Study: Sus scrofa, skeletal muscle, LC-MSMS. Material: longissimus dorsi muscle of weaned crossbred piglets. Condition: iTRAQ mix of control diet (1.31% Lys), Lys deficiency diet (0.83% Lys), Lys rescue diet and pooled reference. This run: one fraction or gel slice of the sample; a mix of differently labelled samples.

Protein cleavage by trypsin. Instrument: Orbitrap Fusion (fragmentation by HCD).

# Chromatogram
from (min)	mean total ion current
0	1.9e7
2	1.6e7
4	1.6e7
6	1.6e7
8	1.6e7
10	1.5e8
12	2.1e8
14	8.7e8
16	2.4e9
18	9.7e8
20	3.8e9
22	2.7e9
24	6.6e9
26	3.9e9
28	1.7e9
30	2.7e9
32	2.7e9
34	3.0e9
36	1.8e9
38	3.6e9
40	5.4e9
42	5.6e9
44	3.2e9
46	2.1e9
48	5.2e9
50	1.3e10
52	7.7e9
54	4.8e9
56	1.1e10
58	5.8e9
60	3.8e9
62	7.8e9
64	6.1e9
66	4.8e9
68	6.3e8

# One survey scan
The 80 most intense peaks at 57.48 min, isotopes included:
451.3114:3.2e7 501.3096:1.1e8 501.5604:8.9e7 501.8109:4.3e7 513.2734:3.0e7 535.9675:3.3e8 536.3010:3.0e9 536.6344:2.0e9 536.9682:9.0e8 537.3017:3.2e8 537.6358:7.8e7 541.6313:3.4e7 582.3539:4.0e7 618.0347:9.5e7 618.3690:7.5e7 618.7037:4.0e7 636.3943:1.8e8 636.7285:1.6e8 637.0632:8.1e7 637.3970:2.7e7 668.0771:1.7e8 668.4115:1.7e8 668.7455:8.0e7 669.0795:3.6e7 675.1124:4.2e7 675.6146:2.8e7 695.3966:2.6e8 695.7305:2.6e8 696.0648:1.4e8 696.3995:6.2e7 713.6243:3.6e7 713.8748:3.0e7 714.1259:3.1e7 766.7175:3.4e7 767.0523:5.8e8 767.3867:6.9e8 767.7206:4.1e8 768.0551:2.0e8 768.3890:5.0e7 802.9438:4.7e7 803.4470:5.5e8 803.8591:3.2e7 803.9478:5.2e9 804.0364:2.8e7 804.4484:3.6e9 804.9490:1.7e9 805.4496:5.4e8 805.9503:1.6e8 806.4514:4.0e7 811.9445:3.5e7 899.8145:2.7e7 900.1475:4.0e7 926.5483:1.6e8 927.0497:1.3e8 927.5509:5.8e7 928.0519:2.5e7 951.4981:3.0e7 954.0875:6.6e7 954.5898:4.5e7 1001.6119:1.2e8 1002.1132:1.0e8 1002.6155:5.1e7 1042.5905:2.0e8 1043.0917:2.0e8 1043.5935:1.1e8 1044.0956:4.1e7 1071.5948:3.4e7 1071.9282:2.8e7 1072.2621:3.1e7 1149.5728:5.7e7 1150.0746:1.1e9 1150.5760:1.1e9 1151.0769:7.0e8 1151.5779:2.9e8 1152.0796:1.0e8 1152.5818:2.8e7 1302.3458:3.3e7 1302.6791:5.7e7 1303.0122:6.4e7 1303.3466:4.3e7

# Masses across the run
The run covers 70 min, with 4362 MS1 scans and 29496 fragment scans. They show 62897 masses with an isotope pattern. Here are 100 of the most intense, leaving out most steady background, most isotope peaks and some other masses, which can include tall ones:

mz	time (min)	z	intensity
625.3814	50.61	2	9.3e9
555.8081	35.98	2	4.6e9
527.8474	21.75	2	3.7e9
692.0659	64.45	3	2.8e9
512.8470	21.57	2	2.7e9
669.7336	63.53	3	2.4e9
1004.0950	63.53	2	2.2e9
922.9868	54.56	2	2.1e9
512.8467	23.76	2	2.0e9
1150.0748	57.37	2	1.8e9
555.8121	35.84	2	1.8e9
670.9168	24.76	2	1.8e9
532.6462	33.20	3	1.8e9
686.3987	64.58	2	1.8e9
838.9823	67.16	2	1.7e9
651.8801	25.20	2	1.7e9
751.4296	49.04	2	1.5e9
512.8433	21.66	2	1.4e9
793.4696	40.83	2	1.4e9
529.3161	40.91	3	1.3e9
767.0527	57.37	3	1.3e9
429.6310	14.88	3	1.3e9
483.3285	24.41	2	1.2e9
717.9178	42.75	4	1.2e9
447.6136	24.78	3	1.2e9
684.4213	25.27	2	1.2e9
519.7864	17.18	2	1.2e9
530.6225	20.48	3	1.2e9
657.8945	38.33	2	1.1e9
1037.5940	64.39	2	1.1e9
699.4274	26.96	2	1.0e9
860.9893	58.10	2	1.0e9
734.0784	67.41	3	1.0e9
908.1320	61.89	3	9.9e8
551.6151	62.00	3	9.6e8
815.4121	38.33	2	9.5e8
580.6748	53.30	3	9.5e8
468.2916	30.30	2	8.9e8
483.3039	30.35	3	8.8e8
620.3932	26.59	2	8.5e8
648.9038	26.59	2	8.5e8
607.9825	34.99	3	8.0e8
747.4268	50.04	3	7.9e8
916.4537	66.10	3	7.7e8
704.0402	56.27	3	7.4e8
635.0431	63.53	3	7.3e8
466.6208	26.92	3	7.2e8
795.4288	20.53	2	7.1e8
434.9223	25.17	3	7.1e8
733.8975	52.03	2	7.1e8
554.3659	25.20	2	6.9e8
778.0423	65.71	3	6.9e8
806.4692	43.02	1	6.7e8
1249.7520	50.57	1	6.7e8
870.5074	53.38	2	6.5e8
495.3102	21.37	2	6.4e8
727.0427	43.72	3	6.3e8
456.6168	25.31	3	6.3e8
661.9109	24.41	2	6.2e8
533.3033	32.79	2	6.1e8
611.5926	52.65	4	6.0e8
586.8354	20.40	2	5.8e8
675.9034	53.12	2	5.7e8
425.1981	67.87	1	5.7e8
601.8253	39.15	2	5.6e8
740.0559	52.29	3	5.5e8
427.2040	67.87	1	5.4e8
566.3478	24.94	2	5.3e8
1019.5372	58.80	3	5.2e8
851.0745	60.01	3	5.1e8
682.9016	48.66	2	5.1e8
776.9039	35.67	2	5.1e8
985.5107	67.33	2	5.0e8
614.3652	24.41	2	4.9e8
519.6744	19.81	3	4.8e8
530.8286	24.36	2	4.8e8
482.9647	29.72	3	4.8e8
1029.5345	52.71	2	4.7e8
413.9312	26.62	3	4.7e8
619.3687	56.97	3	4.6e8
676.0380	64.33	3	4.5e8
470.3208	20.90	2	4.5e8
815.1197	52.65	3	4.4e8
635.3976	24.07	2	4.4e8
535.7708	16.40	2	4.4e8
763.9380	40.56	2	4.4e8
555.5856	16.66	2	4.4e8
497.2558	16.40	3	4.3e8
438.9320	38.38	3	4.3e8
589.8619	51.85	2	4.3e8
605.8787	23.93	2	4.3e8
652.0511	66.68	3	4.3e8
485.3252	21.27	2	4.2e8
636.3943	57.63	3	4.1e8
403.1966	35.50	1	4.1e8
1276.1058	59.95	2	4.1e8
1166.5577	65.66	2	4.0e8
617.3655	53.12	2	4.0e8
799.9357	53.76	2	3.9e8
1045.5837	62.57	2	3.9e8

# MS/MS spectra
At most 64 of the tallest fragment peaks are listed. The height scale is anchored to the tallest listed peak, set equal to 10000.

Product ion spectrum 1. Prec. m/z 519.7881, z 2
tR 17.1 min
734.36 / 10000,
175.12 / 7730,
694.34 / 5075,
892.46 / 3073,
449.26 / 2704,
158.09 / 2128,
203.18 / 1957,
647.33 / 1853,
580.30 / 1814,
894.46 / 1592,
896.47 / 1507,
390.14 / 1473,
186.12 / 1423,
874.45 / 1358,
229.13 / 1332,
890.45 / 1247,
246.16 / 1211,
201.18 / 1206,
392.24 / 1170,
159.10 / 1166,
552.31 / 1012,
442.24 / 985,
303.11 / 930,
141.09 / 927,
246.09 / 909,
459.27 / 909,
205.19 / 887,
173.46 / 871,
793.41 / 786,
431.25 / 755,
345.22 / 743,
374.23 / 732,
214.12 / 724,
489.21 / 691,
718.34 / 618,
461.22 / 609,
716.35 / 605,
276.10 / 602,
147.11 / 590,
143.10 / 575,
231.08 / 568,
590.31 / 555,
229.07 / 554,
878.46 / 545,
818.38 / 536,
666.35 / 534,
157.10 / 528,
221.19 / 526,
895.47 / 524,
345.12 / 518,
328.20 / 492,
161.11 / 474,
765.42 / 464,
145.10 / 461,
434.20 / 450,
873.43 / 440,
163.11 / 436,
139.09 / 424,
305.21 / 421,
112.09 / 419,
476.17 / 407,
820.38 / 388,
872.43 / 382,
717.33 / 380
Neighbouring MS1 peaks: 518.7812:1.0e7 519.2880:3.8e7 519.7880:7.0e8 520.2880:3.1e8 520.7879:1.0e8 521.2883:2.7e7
Explained peaks:
mz,ion
175.12,y1
694.34,b4
449.26,b2
158.09,y1-NH3
647.33,y6
580.30,b3
186.12,int NV-CO
229.13,y2-NH3
246.16,y2
392.24,b1
552.31,a3
442.24,y4-NH3
246.09,int MN
459.27,y4
793.41,b5
431.25,b2-H2O
345.22,y3
214.12,int NV
590.31,y5
666.35,a4
328.20,y3-NH3
765.42,a5
305.21,tag ion
112.09,imm. R-NH3
Sequence: (itraq8)-SGMNVAR
Est. probability: 0.99
From: Multifunctional fusion protein (PKM, A0A8D0Y5R0)

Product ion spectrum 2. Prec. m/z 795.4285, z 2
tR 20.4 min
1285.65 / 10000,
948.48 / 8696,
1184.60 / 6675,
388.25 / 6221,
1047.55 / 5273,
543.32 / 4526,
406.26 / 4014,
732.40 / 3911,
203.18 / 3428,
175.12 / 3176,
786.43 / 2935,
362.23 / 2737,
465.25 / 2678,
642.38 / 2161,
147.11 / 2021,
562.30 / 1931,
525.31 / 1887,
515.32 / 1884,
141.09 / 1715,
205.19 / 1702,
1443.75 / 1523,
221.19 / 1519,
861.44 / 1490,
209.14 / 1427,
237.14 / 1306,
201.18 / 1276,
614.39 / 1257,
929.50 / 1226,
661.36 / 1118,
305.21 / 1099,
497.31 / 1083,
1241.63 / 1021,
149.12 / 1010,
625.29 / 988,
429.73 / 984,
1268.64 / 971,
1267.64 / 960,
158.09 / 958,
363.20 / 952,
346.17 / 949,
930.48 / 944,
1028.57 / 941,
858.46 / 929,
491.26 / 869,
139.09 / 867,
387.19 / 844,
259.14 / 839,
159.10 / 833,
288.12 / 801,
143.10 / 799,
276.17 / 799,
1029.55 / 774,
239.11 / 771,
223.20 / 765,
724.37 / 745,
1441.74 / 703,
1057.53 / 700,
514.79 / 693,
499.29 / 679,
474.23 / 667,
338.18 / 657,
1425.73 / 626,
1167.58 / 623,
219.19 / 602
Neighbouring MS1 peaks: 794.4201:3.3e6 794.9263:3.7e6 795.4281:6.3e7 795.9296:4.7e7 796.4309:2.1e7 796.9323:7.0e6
Explained peaks:
mz,ion
948.48,y9
1184.60,y11
1047.55,y10
543.32,b2
406.26,b1
732.40,y7
175.12,y1
786.43,prec-H2O++
465.25,b6++
642.38,b3
562.30,y5
525.31,b2-H2O
515.32,a2
861.44,y8
209.14,int HV-CO
237.14,int HV
614.39,a3
929.50,b6
661.36,y6
158.09,y1-NH3
363.20,y3
346.17,y3-NH3
1028.57,b7
858.46,b5
491.26,y4
387.19,int VSEA
259.14,y2-NH3
288.12,int SEA
276.17,y2
1029.55,y10-H2O
514.79,b7++
474.23,y4-NH3
1167.58,y11-NH3
Sequence: (itraq8)-THVSEAVAQSTR
Est. probability: 0.99
From: Triosephosphate isomerase (A0A8D1F0W1)

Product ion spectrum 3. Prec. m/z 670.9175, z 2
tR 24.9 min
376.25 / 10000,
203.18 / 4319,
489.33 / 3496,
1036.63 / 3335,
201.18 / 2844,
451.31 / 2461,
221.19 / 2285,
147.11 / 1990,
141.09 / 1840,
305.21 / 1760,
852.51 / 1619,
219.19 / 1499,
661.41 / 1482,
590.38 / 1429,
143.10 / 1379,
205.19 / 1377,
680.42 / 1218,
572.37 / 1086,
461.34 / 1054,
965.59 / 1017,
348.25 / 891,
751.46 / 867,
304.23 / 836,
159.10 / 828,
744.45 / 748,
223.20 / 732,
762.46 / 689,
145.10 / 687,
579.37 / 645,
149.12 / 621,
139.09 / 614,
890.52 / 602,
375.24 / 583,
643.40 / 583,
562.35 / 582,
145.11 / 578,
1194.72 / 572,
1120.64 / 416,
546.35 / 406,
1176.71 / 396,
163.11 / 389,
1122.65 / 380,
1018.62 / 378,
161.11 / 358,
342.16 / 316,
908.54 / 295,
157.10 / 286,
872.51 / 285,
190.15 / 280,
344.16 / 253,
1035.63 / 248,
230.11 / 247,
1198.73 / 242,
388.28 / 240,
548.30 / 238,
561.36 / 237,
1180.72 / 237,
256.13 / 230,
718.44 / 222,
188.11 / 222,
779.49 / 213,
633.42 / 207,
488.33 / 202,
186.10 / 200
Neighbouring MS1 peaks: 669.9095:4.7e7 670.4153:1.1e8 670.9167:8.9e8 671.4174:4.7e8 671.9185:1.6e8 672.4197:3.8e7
Explained peaks:
mz,ion
376.25,b1
489.33,b2
451.31,y1
852.51,y5
661.41,b4
590.38,b3
680.42,y3
572.37,b3-H2O
461.34,a2
965.59,y6
348.25,a1
751.46,y4
744.45,b5-H2O
762.46,b5
579.37,y2
890.52,b6
643.40,b4-H2O
562.35,y2-NH3
872.51,b6-H2O
230.11,int TQ
561.36,y2-H2O
633.42,a4
Sequence: (itraq8)-AITATQK(itraq8)
Est. probability: 0.99
From: Glyceraldehyde-3-phosphate dehydrogenase (GAPDH, P00355)

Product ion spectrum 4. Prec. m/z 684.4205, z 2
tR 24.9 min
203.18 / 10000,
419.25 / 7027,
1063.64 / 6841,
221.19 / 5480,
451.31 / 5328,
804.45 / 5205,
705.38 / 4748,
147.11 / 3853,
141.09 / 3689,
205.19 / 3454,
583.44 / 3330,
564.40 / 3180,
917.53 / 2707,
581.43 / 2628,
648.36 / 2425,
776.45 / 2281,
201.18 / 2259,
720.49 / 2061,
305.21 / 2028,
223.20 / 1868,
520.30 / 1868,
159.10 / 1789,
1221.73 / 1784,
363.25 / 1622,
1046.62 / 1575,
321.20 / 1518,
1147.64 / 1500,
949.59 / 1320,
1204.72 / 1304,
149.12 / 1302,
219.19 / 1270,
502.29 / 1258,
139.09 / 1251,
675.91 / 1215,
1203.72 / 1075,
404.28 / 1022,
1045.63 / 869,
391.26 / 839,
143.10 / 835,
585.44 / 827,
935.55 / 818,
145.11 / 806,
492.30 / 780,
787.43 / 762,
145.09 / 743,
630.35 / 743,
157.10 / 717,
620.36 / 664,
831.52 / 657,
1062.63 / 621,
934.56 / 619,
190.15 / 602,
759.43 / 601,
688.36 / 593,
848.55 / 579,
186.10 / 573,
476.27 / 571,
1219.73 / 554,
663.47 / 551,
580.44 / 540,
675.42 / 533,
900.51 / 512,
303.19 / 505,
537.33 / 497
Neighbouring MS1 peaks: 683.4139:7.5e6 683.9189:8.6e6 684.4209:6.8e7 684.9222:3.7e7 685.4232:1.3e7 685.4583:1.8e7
Explained peaks:
mz,ion
419.25,b1
451.31,y1
804.45,b5
705.38,b4
564.40,y2
917.53,b6
648.36,b3
776.45,a5
720.49,y4
520.30,b2
949.59,y6
502.29,b2-H2O
675.91,prec-NH3++
391.26,a1
492.30,a2
787.43,b5-NH3
630.35,b3-H2O
620.36,a3
831.52,y5-NH3
688.36,b4-NH3
848.55,y5
663.47,y3
675.42,prec-H2O++
900.51,b6-NH3
Sequence: (itraq8)-NTQGVLK(itraq8)
Est. probability: 0.99
From: Myosin-4 (MYH4, Q9TV62)

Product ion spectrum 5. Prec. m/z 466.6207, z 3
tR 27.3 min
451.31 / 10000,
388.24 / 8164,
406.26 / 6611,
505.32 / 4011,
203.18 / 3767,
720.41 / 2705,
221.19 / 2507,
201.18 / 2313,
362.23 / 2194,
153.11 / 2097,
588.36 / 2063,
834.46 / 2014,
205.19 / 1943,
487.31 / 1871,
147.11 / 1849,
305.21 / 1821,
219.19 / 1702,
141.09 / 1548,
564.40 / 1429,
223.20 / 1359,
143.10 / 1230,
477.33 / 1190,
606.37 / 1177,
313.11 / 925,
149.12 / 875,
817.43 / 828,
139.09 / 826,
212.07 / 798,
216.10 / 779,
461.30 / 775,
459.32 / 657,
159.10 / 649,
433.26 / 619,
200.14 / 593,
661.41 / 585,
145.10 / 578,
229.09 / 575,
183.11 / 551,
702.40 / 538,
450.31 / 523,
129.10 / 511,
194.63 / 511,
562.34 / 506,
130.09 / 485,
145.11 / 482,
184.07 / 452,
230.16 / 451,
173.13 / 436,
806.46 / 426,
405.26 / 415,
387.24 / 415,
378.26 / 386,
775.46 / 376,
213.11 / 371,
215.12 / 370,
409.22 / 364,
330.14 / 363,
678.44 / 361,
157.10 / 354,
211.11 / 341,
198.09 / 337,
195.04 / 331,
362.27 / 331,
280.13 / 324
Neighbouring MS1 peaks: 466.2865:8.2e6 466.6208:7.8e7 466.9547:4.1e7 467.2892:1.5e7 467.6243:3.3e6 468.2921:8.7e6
Explained peaks:
mz,ion
451.31,y1
406.26,b1
505.32,b2
720.41,b4
588.36,b3-H2O
834.46,b5
487.31,b2-H2O
564.40,y2
477.33,a2
606.37,b3
817.43,b5-NH3
216.10,int TN
661.41,y3-NH3
229.09,int NN
702.40,b4-H2O
806.46,a5
378.26,a1
775.46,y4-NH3
330.14,int TNN
678.44,y3
198.09,int TN-H2O
Sequence: (itraq8)-TVTNNLK(itraq8)
Est. probability: 0.99
From: Tropomyosin alpha-1 chain (TPM1, P42639)

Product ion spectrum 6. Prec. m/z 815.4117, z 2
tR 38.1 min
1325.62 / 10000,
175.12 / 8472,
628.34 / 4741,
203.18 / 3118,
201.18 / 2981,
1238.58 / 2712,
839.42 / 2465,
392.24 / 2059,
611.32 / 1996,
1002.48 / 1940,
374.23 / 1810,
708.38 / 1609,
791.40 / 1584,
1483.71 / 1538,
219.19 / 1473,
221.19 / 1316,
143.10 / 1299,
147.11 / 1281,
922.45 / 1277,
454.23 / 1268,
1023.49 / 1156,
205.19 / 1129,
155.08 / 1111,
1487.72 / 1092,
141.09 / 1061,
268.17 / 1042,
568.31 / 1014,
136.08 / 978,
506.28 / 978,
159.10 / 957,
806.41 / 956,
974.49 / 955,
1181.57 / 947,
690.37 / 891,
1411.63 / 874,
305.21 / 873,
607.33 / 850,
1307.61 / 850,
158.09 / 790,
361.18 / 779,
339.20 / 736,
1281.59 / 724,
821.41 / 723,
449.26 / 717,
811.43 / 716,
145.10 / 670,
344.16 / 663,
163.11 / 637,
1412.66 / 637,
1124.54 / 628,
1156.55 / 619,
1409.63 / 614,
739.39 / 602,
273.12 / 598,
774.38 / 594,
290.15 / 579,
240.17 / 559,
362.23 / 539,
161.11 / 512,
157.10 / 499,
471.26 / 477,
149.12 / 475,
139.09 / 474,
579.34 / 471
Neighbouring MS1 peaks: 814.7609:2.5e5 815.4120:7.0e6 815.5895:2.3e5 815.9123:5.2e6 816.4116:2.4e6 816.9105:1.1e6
Explained peaks:
mz,ion
175.12,y1
628.34,y6
1238.58,y12
839.42,b6
392.24,b1
611.32,y6-NH3
1002.48,b7
708.38,b5
791.40,y7
922.45,y8
454.23,int PGIAD
1023.49,y9
155.08,int PG
268.17,int PGI
136.08,imm. Y
506.28,b3
806.41,prec-H2O++
974.49,a7
1181.57,y11
690.37,b5-H2O
607.33,b4
158.09,y1-NH3
361.18,y3
339.20,int PGIA
821.41,b6-H2O
449.26,b2
811.43,a6
344.16,y3-NH3
1124.54,y10
1156.55,b9
273.12,y2-NH3
774.38,y7-NH3
290.15,y2
579.34,a4
Sequence: (itraq8)-SGGTTMYPGIADR
Est. probability: 0.99
From: Actin, alpha skeletal muscle (ACTA1, P68137) (or a close relative)

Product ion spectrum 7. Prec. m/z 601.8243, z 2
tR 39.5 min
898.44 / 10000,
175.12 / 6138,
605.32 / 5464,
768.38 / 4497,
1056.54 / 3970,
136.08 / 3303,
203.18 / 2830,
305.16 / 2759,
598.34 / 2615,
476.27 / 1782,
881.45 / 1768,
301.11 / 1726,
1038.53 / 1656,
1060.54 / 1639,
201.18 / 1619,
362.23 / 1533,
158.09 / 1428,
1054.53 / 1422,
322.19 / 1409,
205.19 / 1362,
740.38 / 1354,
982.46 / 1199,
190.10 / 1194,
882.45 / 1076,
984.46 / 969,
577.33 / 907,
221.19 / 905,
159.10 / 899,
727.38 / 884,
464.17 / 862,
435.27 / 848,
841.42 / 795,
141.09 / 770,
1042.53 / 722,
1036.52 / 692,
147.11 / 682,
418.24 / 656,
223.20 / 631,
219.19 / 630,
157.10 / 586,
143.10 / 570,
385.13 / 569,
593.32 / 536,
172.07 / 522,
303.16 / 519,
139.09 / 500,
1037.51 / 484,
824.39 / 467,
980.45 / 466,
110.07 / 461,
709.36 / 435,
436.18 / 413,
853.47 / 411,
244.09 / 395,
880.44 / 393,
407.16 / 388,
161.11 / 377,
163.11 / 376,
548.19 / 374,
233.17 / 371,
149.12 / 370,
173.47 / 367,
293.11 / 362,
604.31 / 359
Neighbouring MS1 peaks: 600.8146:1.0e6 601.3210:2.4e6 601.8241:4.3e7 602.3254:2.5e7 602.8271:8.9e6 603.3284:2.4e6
Explained peaks:
mz,ion
175.12,y1
605.32,b3
768.38,b4
136.08,imm. Y
305.16,y2-NH3
598.34,y4
476.27,b2
881.45,b5
362.23,b1
158.09,y1-NH3
322.19,y2
740.38,a4
577.33,a3
727.38,y5
435.27,y3
841.42,y6
418.24,y3-NH3
593.32,prec-NH3++
824.39,y6-NH3
709.36,y5-H2O
853.47,a5
244.09,int NE
407.16,int NEY
293.11,int EY
Sequence: (itraq8)-GNEYIFR
Est. probability: 0.50
Runners-up: (itraq8)-GNEYLFR 0.50
From: Titin (A0A480SN35)

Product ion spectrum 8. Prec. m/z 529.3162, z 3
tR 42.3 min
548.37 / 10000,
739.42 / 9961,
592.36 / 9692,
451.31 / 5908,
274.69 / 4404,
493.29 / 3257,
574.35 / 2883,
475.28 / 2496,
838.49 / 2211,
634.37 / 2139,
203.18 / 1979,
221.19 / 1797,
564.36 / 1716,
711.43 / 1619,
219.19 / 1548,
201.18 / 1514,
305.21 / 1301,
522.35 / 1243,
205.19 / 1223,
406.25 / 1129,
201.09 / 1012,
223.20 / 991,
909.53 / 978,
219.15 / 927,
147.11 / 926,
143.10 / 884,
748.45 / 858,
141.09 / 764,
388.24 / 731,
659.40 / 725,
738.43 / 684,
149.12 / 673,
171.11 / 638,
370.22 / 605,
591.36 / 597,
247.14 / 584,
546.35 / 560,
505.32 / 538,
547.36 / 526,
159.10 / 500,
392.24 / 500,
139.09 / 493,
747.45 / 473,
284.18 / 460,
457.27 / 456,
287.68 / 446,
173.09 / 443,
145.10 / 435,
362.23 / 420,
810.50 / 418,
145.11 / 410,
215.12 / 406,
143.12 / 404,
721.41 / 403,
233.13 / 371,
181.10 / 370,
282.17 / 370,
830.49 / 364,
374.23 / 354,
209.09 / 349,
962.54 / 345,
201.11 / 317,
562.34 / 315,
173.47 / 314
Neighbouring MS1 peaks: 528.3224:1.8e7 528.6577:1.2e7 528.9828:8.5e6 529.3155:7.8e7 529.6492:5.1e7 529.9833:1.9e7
Explained peaks:
mz,ion
548.37,y2
739.42,b4
592.36,b3
451.31,y1
274.69,y2++
493.29,b2
574.35,b3-H2O
475.28,b2-H2O
838.49,b5
564.36,a3
711.43,a4
305.21,tag ion
406.25,b1
201.09,int AE
909.53,b6
748.45,y4
659.40,y3-H2O
171.11,int VA
247.14,int VF
173.09,int AE-CO
810.50,a5
143.12,int VA-CO
721.41,b4-H2O
830.49,y5-NH3
Sequence: (itraq8)-TSVFVAEPK(itraq8)
Est. probability: 0.99
From: Myosin-1 (MYH1, Q9TV61) (or a close relative)

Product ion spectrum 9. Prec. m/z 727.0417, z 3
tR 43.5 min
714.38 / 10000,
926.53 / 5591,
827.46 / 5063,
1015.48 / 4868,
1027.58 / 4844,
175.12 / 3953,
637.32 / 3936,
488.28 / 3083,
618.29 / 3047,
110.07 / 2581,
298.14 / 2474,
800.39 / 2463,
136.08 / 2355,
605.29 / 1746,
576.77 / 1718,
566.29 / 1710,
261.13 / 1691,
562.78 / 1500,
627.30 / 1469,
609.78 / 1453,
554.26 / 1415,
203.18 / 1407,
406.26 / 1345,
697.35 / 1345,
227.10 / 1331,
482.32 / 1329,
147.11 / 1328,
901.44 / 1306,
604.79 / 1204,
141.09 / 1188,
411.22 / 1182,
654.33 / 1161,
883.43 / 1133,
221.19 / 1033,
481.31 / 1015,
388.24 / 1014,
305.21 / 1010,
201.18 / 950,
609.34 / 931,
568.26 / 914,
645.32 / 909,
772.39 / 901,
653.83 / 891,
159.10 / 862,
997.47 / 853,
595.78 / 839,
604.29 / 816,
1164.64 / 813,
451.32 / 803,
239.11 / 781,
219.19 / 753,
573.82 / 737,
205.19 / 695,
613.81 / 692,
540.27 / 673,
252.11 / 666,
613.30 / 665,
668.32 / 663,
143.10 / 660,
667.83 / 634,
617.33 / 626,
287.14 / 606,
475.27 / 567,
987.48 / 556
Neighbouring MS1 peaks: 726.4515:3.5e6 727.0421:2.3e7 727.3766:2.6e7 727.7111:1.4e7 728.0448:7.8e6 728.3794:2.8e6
Explained peaks:
mz,ion
714.38,y6
926.53,y8
827.46,y7
1015.48,b6
1027.58,y9
175.12,y1
637.32,b3
488.28,y4
618.29,b8-H2O++
110.07,imm. H
298.14,int PEA
800.39,b4
136.08,imm. Y
576.77,b7++
566.29,b2
627.30,b8++
406.26,b1
697.35,y6-NH3
227.10,int PE
901.44,b5
411.22,int LPEA
883.43,b5-H2O
609.34,a3
568.26,b7-NH3++
772.39,a4
997.47,b6-H2O
1164.64,y10
239.11,int HT
573.82,y10-H2O++
540.27,int PEALE
252.11,int NH
668.32,b9-NH3++
667.83,b9-H2O++
617.33,y5
287.14,y2-NH3
987.48,a6
Sequence: (itraq8)-TC(cam)AYTNHTVLPEALER
Est. probability: 0.99
From: Alpha-1,4 glucan phosphorylase (A0A8D1BTD3)

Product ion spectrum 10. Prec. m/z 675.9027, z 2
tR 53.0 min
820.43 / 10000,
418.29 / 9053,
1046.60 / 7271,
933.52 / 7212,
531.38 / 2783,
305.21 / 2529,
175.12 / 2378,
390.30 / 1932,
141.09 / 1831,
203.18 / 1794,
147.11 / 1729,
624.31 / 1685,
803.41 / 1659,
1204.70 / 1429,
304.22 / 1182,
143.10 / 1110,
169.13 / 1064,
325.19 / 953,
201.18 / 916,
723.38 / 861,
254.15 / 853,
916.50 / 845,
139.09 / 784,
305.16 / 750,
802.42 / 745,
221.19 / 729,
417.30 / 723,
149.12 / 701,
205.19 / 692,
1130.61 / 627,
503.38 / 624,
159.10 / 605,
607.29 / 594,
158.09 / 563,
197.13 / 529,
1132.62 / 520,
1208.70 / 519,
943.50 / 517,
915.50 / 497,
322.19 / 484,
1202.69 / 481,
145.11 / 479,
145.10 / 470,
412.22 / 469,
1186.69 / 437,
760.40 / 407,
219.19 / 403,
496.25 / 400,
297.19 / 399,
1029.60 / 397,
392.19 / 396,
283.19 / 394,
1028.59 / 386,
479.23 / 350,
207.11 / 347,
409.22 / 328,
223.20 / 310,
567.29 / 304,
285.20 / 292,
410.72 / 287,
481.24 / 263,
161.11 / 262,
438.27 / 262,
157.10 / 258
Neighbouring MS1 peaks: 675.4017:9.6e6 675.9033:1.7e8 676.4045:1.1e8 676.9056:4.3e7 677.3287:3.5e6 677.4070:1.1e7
Explained peaks:
mz,ion
820.43,y8
933.52,y9
531.38,b2
175.12,y1
624.31,y6
803.41,y8-NH3
169.13,int PV-CO
325.19,int PVGA
723.38,y7
254.15,int PVG
916.50,y9-NH3
305.16,y2-NH3
802.42,y8-H2O
607.29,y6-NH3
158.09,y1-NH3
197.13,int PV
915.50,y9-H2O
322.19,y2
412.22,int PVGAS
496.25,y4
392.19,y3-NH3
479.23,y4-NH3
409.22,y3
567.29,y5
410.72,y8++
157.10,int VG
Sequence: (itraq8)-ILPVGASSFR
Est. probability: 0.99
From: Beta-enolase (ENO3, Q1KYT0)

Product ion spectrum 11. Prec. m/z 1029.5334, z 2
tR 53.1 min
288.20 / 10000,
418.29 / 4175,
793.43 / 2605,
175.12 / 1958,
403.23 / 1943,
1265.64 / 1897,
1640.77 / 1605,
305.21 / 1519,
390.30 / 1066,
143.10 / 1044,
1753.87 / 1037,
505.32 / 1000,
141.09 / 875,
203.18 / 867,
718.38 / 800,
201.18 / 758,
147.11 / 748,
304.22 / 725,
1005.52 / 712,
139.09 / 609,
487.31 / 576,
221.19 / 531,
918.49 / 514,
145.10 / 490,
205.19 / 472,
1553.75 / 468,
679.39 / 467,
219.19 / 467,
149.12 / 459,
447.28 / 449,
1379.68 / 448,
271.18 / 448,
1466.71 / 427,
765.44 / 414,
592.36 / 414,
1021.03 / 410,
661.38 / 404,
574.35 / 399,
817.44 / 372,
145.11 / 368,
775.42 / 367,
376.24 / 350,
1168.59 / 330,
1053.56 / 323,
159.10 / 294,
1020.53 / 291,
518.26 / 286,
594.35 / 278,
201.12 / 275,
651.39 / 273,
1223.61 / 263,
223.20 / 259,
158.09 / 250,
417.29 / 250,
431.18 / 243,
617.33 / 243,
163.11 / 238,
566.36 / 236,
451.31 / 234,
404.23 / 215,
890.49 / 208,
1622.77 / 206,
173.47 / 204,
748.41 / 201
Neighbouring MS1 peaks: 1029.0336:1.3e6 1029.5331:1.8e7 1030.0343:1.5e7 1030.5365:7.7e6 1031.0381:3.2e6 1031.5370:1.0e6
Explained peaks:
mz,ion
288.20,y2
418.29,b1
793.43,b5
175.12,y1
403.23,y3
1265.64,y11
1640.77,y15
390.30,a1
1753.87,b14-NH3
505.32,b2
718.38,y6
1005.52,y9
487.31,b2-H2O
918.49,y8
1553.75,y14
679.39,b4
1379.68,y12
271.18,y2-NH3
1466.71,y13
765.44,a5
592.36,b3
1021.03,prec-NH3++
661.38,b4-H2O
574.35,b3-H2O
817.44,y7
775.42,b5-H2O
1168.59,y10
1053.56,b7
1020.53,prec-H2O++
518.26,y4
201.12,int TV
651.39,a4
1223.61,b9-H2O
158.09,y1-NH3
617.33,y5
890.49,b6
1622.77,y15-H2O
Sequence: (itraq8)-ISSSNPYSTVTVDDIR
Est. probability: 0.99
From: F-actin cross-linking protein (ACTN2, F1RHL9)

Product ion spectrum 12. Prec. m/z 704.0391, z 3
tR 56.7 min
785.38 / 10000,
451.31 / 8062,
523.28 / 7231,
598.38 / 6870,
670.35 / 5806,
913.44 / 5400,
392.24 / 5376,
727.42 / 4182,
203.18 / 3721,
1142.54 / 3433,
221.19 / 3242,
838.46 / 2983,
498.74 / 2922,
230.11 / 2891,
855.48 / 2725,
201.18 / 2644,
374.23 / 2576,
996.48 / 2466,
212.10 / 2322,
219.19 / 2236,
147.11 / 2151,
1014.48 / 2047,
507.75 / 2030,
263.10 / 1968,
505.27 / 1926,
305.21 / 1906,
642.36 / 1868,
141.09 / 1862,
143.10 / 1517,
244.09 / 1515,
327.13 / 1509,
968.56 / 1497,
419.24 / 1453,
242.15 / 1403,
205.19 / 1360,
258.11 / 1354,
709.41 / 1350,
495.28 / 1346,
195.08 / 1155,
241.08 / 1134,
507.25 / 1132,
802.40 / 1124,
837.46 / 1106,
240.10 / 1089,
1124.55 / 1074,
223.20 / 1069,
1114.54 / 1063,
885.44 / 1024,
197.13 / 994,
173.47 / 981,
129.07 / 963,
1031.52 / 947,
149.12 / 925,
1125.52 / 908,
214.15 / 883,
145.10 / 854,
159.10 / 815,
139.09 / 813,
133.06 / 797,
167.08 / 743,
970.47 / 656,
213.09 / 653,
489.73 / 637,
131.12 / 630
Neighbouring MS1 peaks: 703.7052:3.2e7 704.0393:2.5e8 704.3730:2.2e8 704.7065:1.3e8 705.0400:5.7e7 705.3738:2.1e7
Explained peaks:
mz,ion
785.38,b4
451.31,y1
523.28,b2
598.38,y2
670.35,b3
913.44,b5
392.24,b1
727.42,y3
1142.54,b7
838.46,y4-NH3
230.11,int QT
855.48,y4
996.48,b6-H2O
212.10,int QT-H2O
1014.48,b6
263.10,int FD
505.27,b2-H2O
305.21,tag ion
642.36,a3
244.09,int DQ
968.56,y5
419.24,y4-H2O++
242.15,int QI
709.41,y3-H2O
495.28,a2
837.46,y4-H2O
1114.54,a7
885.44,a5
1125.52,b7-NH3
214.15,int QI-CO
Sequence: (itraq8)-SMFDQTQIQEFK(itraq8)
Est. probability: 0.99
From: Myosin light chain phosphorylatable fast skeletal muscle protein (Mylpf, Q19AA7)

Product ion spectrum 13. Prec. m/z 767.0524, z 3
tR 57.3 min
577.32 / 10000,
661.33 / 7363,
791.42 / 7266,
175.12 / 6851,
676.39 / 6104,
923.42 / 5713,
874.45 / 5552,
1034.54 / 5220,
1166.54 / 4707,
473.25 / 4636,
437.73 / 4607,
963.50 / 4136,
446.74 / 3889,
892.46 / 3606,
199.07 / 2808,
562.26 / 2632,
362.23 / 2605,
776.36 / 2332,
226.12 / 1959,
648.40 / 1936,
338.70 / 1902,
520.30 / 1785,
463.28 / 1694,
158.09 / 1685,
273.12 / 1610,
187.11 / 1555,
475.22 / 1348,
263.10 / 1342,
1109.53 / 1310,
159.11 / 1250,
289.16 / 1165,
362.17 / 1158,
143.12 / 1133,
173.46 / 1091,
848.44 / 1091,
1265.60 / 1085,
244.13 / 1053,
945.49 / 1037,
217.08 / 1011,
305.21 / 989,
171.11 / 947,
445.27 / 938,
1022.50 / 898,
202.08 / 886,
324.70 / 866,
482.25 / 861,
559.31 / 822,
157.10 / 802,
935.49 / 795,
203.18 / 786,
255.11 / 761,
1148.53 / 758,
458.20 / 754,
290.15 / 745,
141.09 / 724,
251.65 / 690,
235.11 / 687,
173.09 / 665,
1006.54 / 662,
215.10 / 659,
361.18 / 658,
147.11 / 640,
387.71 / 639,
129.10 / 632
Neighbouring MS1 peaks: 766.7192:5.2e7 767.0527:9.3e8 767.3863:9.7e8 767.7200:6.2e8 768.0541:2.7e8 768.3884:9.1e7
Explained peaks:
mz,ion
577.32,b4
661.33,y6
791.42,b6
175.12,y1
676.39,b5
923.42,y8
874.45,b7-H2O
1034.54,b9
1166.54,y11
963.50,b8
892.46,b7
199.07,int DT-H2O
562.26,y5
362.23,b1
776.36,y7
226.12,int TAA-H2O
648.40,a5
520.30,b3
463.28,b2
158.09,y1-NH3
273.12,y2-NH3
187.11,int SV
475.22,y4
263.10,int FD
1109.53,y10
362.17,int VFD
143.12,int AV-CO
1265.60,y12
244.13,int TAA
945.49,b8-H2O
217.08,int DT
171.11,int AV
445.27,b2-H2O
1022.50,y9
202.08,int SN
559.31,b4-H2O
157.10,int GV
1148.53,y11-H2O
458.20,y4-NH3
290.15,y2
235.11,int FD-CO
173.09,int TA
1006.54,a9
215.10,int VD
361.18,y3
129.10,int GV-CO
Sequence: (itraq8)-GTGGVDTAAVGSVFDVSNADR
Est. probability: 0.99
From: Creatine kinase M-type (CKM, Q5XLD3)

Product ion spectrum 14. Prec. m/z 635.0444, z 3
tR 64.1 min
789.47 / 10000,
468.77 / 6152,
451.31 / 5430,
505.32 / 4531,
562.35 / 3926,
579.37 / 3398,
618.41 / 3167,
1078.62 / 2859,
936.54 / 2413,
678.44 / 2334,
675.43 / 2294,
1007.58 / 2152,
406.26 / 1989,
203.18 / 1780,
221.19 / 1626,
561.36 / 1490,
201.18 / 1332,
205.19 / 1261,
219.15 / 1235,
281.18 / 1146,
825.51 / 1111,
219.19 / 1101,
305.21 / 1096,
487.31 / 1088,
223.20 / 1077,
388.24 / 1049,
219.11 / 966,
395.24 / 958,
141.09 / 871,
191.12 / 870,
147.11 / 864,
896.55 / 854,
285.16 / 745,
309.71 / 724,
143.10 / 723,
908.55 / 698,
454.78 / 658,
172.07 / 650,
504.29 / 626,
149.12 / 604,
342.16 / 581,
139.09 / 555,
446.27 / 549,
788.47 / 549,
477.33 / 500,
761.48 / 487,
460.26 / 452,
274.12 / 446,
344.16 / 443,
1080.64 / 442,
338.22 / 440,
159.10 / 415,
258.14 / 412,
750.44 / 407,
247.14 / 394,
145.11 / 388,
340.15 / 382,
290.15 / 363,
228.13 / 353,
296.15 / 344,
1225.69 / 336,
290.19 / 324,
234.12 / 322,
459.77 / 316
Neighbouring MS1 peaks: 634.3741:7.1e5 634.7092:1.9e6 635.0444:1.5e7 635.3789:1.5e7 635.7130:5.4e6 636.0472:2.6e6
Explained peaks:
mz,ion
789.47,b5
451.31,y1
505.32,b2
562.35,y2-NH3
579.37,y2
618.41,b3
1078.62,b8
936.54,b6
678.44,y3
675.43,b4
1007.58,b7
406.26,b1
561.36,y2-H2O
219.15,int FV-CO
825.51,y4
487.31,b2-H2O
219.11,int FA
191.12,int FA-CO
896.55,y5
285.16,int LGN
908.55,a6
172.07,int GN
477.33,a2
761.48,a5
247.14,int FV
290.15,int FAA
228.13,int VQ
1225.69,b9
290.19,y2++
Sequence: (itraq8)-TVLGNFAAFVQK(itraq8)
Est. probability: 0.99
From: Albumin (ALB, P08835)

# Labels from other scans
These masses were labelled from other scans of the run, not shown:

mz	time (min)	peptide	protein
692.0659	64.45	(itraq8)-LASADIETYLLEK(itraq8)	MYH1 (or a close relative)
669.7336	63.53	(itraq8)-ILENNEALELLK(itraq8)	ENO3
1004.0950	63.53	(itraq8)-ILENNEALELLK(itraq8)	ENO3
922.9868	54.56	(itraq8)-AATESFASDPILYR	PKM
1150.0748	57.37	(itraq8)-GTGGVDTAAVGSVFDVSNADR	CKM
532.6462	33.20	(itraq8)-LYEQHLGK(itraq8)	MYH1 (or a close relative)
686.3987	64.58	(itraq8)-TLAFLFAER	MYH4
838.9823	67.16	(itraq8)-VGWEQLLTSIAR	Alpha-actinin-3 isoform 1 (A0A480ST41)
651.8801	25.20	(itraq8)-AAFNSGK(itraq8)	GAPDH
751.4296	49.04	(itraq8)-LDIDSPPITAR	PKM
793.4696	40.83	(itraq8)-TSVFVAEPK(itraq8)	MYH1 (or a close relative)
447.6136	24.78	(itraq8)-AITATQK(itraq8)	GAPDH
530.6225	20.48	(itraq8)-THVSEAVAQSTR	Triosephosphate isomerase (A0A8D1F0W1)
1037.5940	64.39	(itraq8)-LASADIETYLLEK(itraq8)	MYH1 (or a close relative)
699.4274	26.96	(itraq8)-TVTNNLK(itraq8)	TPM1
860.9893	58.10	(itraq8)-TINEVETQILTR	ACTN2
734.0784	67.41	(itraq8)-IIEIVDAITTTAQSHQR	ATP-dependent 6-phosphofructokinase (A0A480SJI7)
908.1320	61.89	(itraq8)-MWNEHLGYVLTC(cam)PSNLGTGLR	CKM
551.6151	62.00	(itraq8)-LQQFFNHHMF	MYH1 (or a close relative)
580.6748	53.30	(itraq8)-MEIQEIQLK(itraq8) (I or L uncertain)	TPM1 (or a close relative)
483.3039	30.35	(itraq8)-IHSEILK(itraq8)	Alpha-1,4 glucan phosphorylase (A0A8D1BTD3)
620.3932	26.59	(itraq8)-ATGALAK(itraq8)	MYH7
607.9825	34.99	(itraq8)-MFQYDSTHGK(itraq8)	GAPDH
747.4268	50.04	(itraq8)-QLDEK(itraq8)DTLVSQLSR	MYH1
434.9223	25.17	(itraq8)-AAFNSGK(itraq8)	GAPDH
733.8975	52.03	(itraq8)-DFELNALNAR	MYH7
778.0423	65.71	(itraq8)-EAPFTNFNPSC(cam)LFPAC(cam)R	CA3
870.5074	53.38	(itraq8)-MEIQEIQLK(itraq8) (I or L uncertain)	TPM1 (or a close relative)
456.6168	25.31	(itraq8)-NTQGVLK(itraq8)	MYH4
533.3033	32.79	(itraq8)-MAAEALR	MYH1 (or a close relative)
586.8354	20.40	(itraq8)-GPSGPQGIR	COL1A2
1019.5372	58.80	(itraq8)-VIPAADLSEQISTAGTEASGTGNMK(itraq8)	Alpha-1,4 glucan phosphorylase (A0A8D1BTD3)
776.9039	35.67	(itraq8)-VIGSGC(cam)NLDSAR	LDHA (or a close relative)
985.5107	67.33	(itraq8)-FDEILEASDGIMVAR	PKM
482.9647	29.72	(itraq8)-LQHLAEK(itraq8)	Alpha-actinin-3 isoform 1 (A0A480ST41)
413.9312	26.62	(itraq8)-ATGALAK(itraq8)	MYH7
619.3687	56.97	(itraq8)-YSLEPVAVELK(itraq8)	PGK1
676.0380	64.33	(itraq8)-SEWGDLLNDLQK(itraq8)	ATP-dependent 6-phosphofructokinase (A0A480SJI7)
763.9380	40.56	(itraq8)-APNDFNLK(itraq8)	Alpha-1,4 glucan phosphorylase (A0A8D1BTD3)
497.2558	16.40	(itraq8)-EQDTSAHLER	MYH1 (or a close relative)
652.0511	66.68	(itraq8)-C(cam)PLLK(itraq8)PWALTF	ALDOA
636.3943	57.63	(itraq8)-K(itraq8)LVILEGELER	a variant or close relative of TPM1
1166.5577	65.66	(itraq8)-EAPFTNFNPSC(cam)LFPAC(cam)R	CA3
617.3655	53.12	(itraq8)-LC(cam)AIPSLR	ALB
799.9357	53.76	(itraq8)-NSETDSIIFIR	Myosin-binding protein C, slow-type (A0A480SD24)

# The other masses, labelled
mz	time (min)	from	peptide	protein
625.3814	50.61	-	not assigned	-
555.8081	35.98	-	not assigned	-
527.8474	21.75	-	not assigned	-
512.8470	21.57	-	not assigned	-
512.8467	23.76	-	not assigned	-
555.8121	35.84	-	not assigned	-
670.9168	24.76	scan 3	(itraq8)-AITATQK(itraq8)	GAPDH
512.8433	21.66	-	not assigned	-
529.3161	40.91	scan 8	(itraq8)-TSVFVAEPK(itraq8)	MYH1 (or a close relative)
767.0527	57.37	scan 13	(itraq8)-GTGGVDTAAVGSVFDVSNADR	CKM
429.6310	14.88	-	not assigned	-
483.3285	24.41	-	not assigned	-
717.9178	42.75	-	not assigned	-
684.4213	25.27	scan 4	(itraq8)-NTQGVLK(itraq8)	MYH4
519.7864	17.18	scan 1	(itraq8)-SGMNVAR	PKM
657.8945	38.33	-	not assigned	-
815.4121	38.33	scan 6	(itraq8)-SGGTTMYPGIADR	ACTA1 (or a close relative)
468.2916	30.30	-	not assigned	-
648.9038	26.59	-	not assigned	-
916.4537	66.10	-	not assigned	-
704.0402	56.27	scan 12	(itraq8)-SMFDQTQIQEFK(itraq8)	Mylpf
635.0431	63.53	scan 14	(itraq8)-TVLGNFAAFVQK(itraq8)	ALB
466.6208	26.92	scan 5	(itraq8)-TVTNNLK(itraq8)	TPM1
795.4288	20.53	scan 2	(itraq8)-THVSEAVAQSTR	Triosephosphate isomerase (A0A8D1F0W1)
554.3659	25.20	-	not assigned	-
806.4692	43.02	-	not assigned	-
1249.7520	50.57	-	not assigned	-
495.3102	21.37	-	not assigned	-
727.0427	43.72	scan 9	(itraq8)-TC(cam)AYTNHTVLPEALER	Alpha-1,4 glucan phosphorylase (A0A8D1BTD3)
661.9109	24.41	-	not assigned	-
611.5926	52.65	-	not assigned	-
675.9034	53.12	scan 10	(itraq8)-ILPVGASSFR	ENO3
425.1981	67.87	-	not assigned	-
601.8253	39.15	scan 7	(itraq8)-GNEYIFR (I or L uncertain)	Titin (A0A480SN35)
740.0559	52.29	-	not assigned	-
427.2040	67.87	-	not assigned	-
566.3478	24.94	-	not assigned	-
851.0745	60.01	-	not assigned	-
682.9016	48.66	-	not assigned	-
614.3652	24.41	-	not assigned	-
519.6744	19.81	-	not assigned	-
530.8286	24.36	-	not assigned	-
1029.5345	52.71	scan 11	(itraq8)-ISSSNPYSTVTVDDIR	ACTN2
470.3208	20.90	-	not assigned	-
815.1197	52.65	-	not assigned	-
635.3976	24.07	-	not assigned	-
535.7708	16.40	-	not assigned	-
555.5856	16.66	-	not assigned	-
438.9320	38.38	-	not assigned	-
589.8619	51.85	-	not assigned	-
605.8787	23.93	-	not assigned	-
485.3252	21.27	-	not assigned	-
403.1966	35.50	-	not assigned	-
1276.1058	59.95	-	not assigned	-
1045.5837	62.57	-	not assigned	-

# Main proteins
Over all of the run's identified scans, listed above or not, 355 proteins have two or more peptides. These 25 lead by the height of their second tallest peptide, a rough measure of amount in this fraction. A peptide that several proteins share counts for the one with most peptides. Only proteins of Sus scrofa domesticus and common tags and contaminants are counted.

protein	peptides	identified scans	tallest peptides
Myosin-1 (MYH1, Q9TV61)	94	367	2.8e9 1.8e9 1.4e9
Glyceraldehyde-3-phosphate dehydrogenase (GAPDH, P00355)	16	110	1.8e9 1.7e9 8.0e8
Multifunctional fusion protein (PKM, A0A8D0Y5R0)	26	124	2.1e9 1.5e9 1.2e9
Myosin-4 (MYH4, Q9TV62)	14	53	1.8e9 1.2e9 9.2e7
Creatine kinase M-type (CKM, Q5XLD3)	24	105	1.8e9 9.9e8 2.0e8
Actin, alpha skeletal muscle (ACTA1, P68137)	38	221	6.8e9 9.5e8 5.0e8
Tropomyosin alpha-1 chain (TPM1, P42639)	7	66	1.0e9 9.5e8 4.1e8
Alpha-1,4 glucan phosphorylase (A0A8D1BTD3)	36	119	8.8e8 6.3e8 5.2e8
Beta-enolase (ENO3, Q1KYT0)	22	101	2.4e9 5.7e8 1.7e8
Alpha-actinin-3 isoform 1 (A0A480ST41)	12	47	1.7e9 4.8e8 2.9e8
F-actin cross-linking protein (ACTN2, F1RHL9)	26	98	1.0e9 4.7e8 3.6e8
Myosin-7 (MYH7, P79293)	27	77	7.1e8 4.7e8 1.4e8
ATP-dependent 6-phosphofructokinase (A0A480SJI7)	9	31	1.0e9 4.5e8 2.5e7
Albumin (ALB, P08835)	15	36	7.3e8 4.0e8 1.4e8
Titin (A0A480SN35)	308	810	5.6e8 3.8e8 2.0e8
Hemoglobin subunit alpha (HBA, P01965)	5	32	3.6e8 3.5e8 2.8e7
Fructose-bisphosphate aldolase (ALDOA, A0A8D1HN75)	27	82	4.3e8 3.3e8 2.4e8
Alpha2 chain of type I collagen (COL1A2, A0A1S7J1Y9)	7	29	5.8e8 3.1e8 2.4e8
Myosin light chain phosphorylatable fast skeletal muscle protein (Mylpf, Q19AA7)	13	84	7.4e8 2.1e8 4.4e7
Titin (A0A8D0VAN1)	24	61	3.3e8 2.1e8 1.6e8
Myomesin 2 (MYOM2, A0A8D1E6J6)	20	43	2.9e8 2.0e8 8.1e7
Myosin-binding protein C, slow-type (A0A480SD24)	17	41	3.9e8 2.0e8 4.5e7
MYL2 (MYL2, Q8MHY0)	8	34	3.1e8 1.8e8 2.9e7
Collagen type III alpha 1 chain (COL3A1, A0A8D2BLC3)	8	33	2.0e8 1.7e8 6.7e7
Myoglobin (MB, P02189)	7	20	3.7e8 1.7e8 1.9e7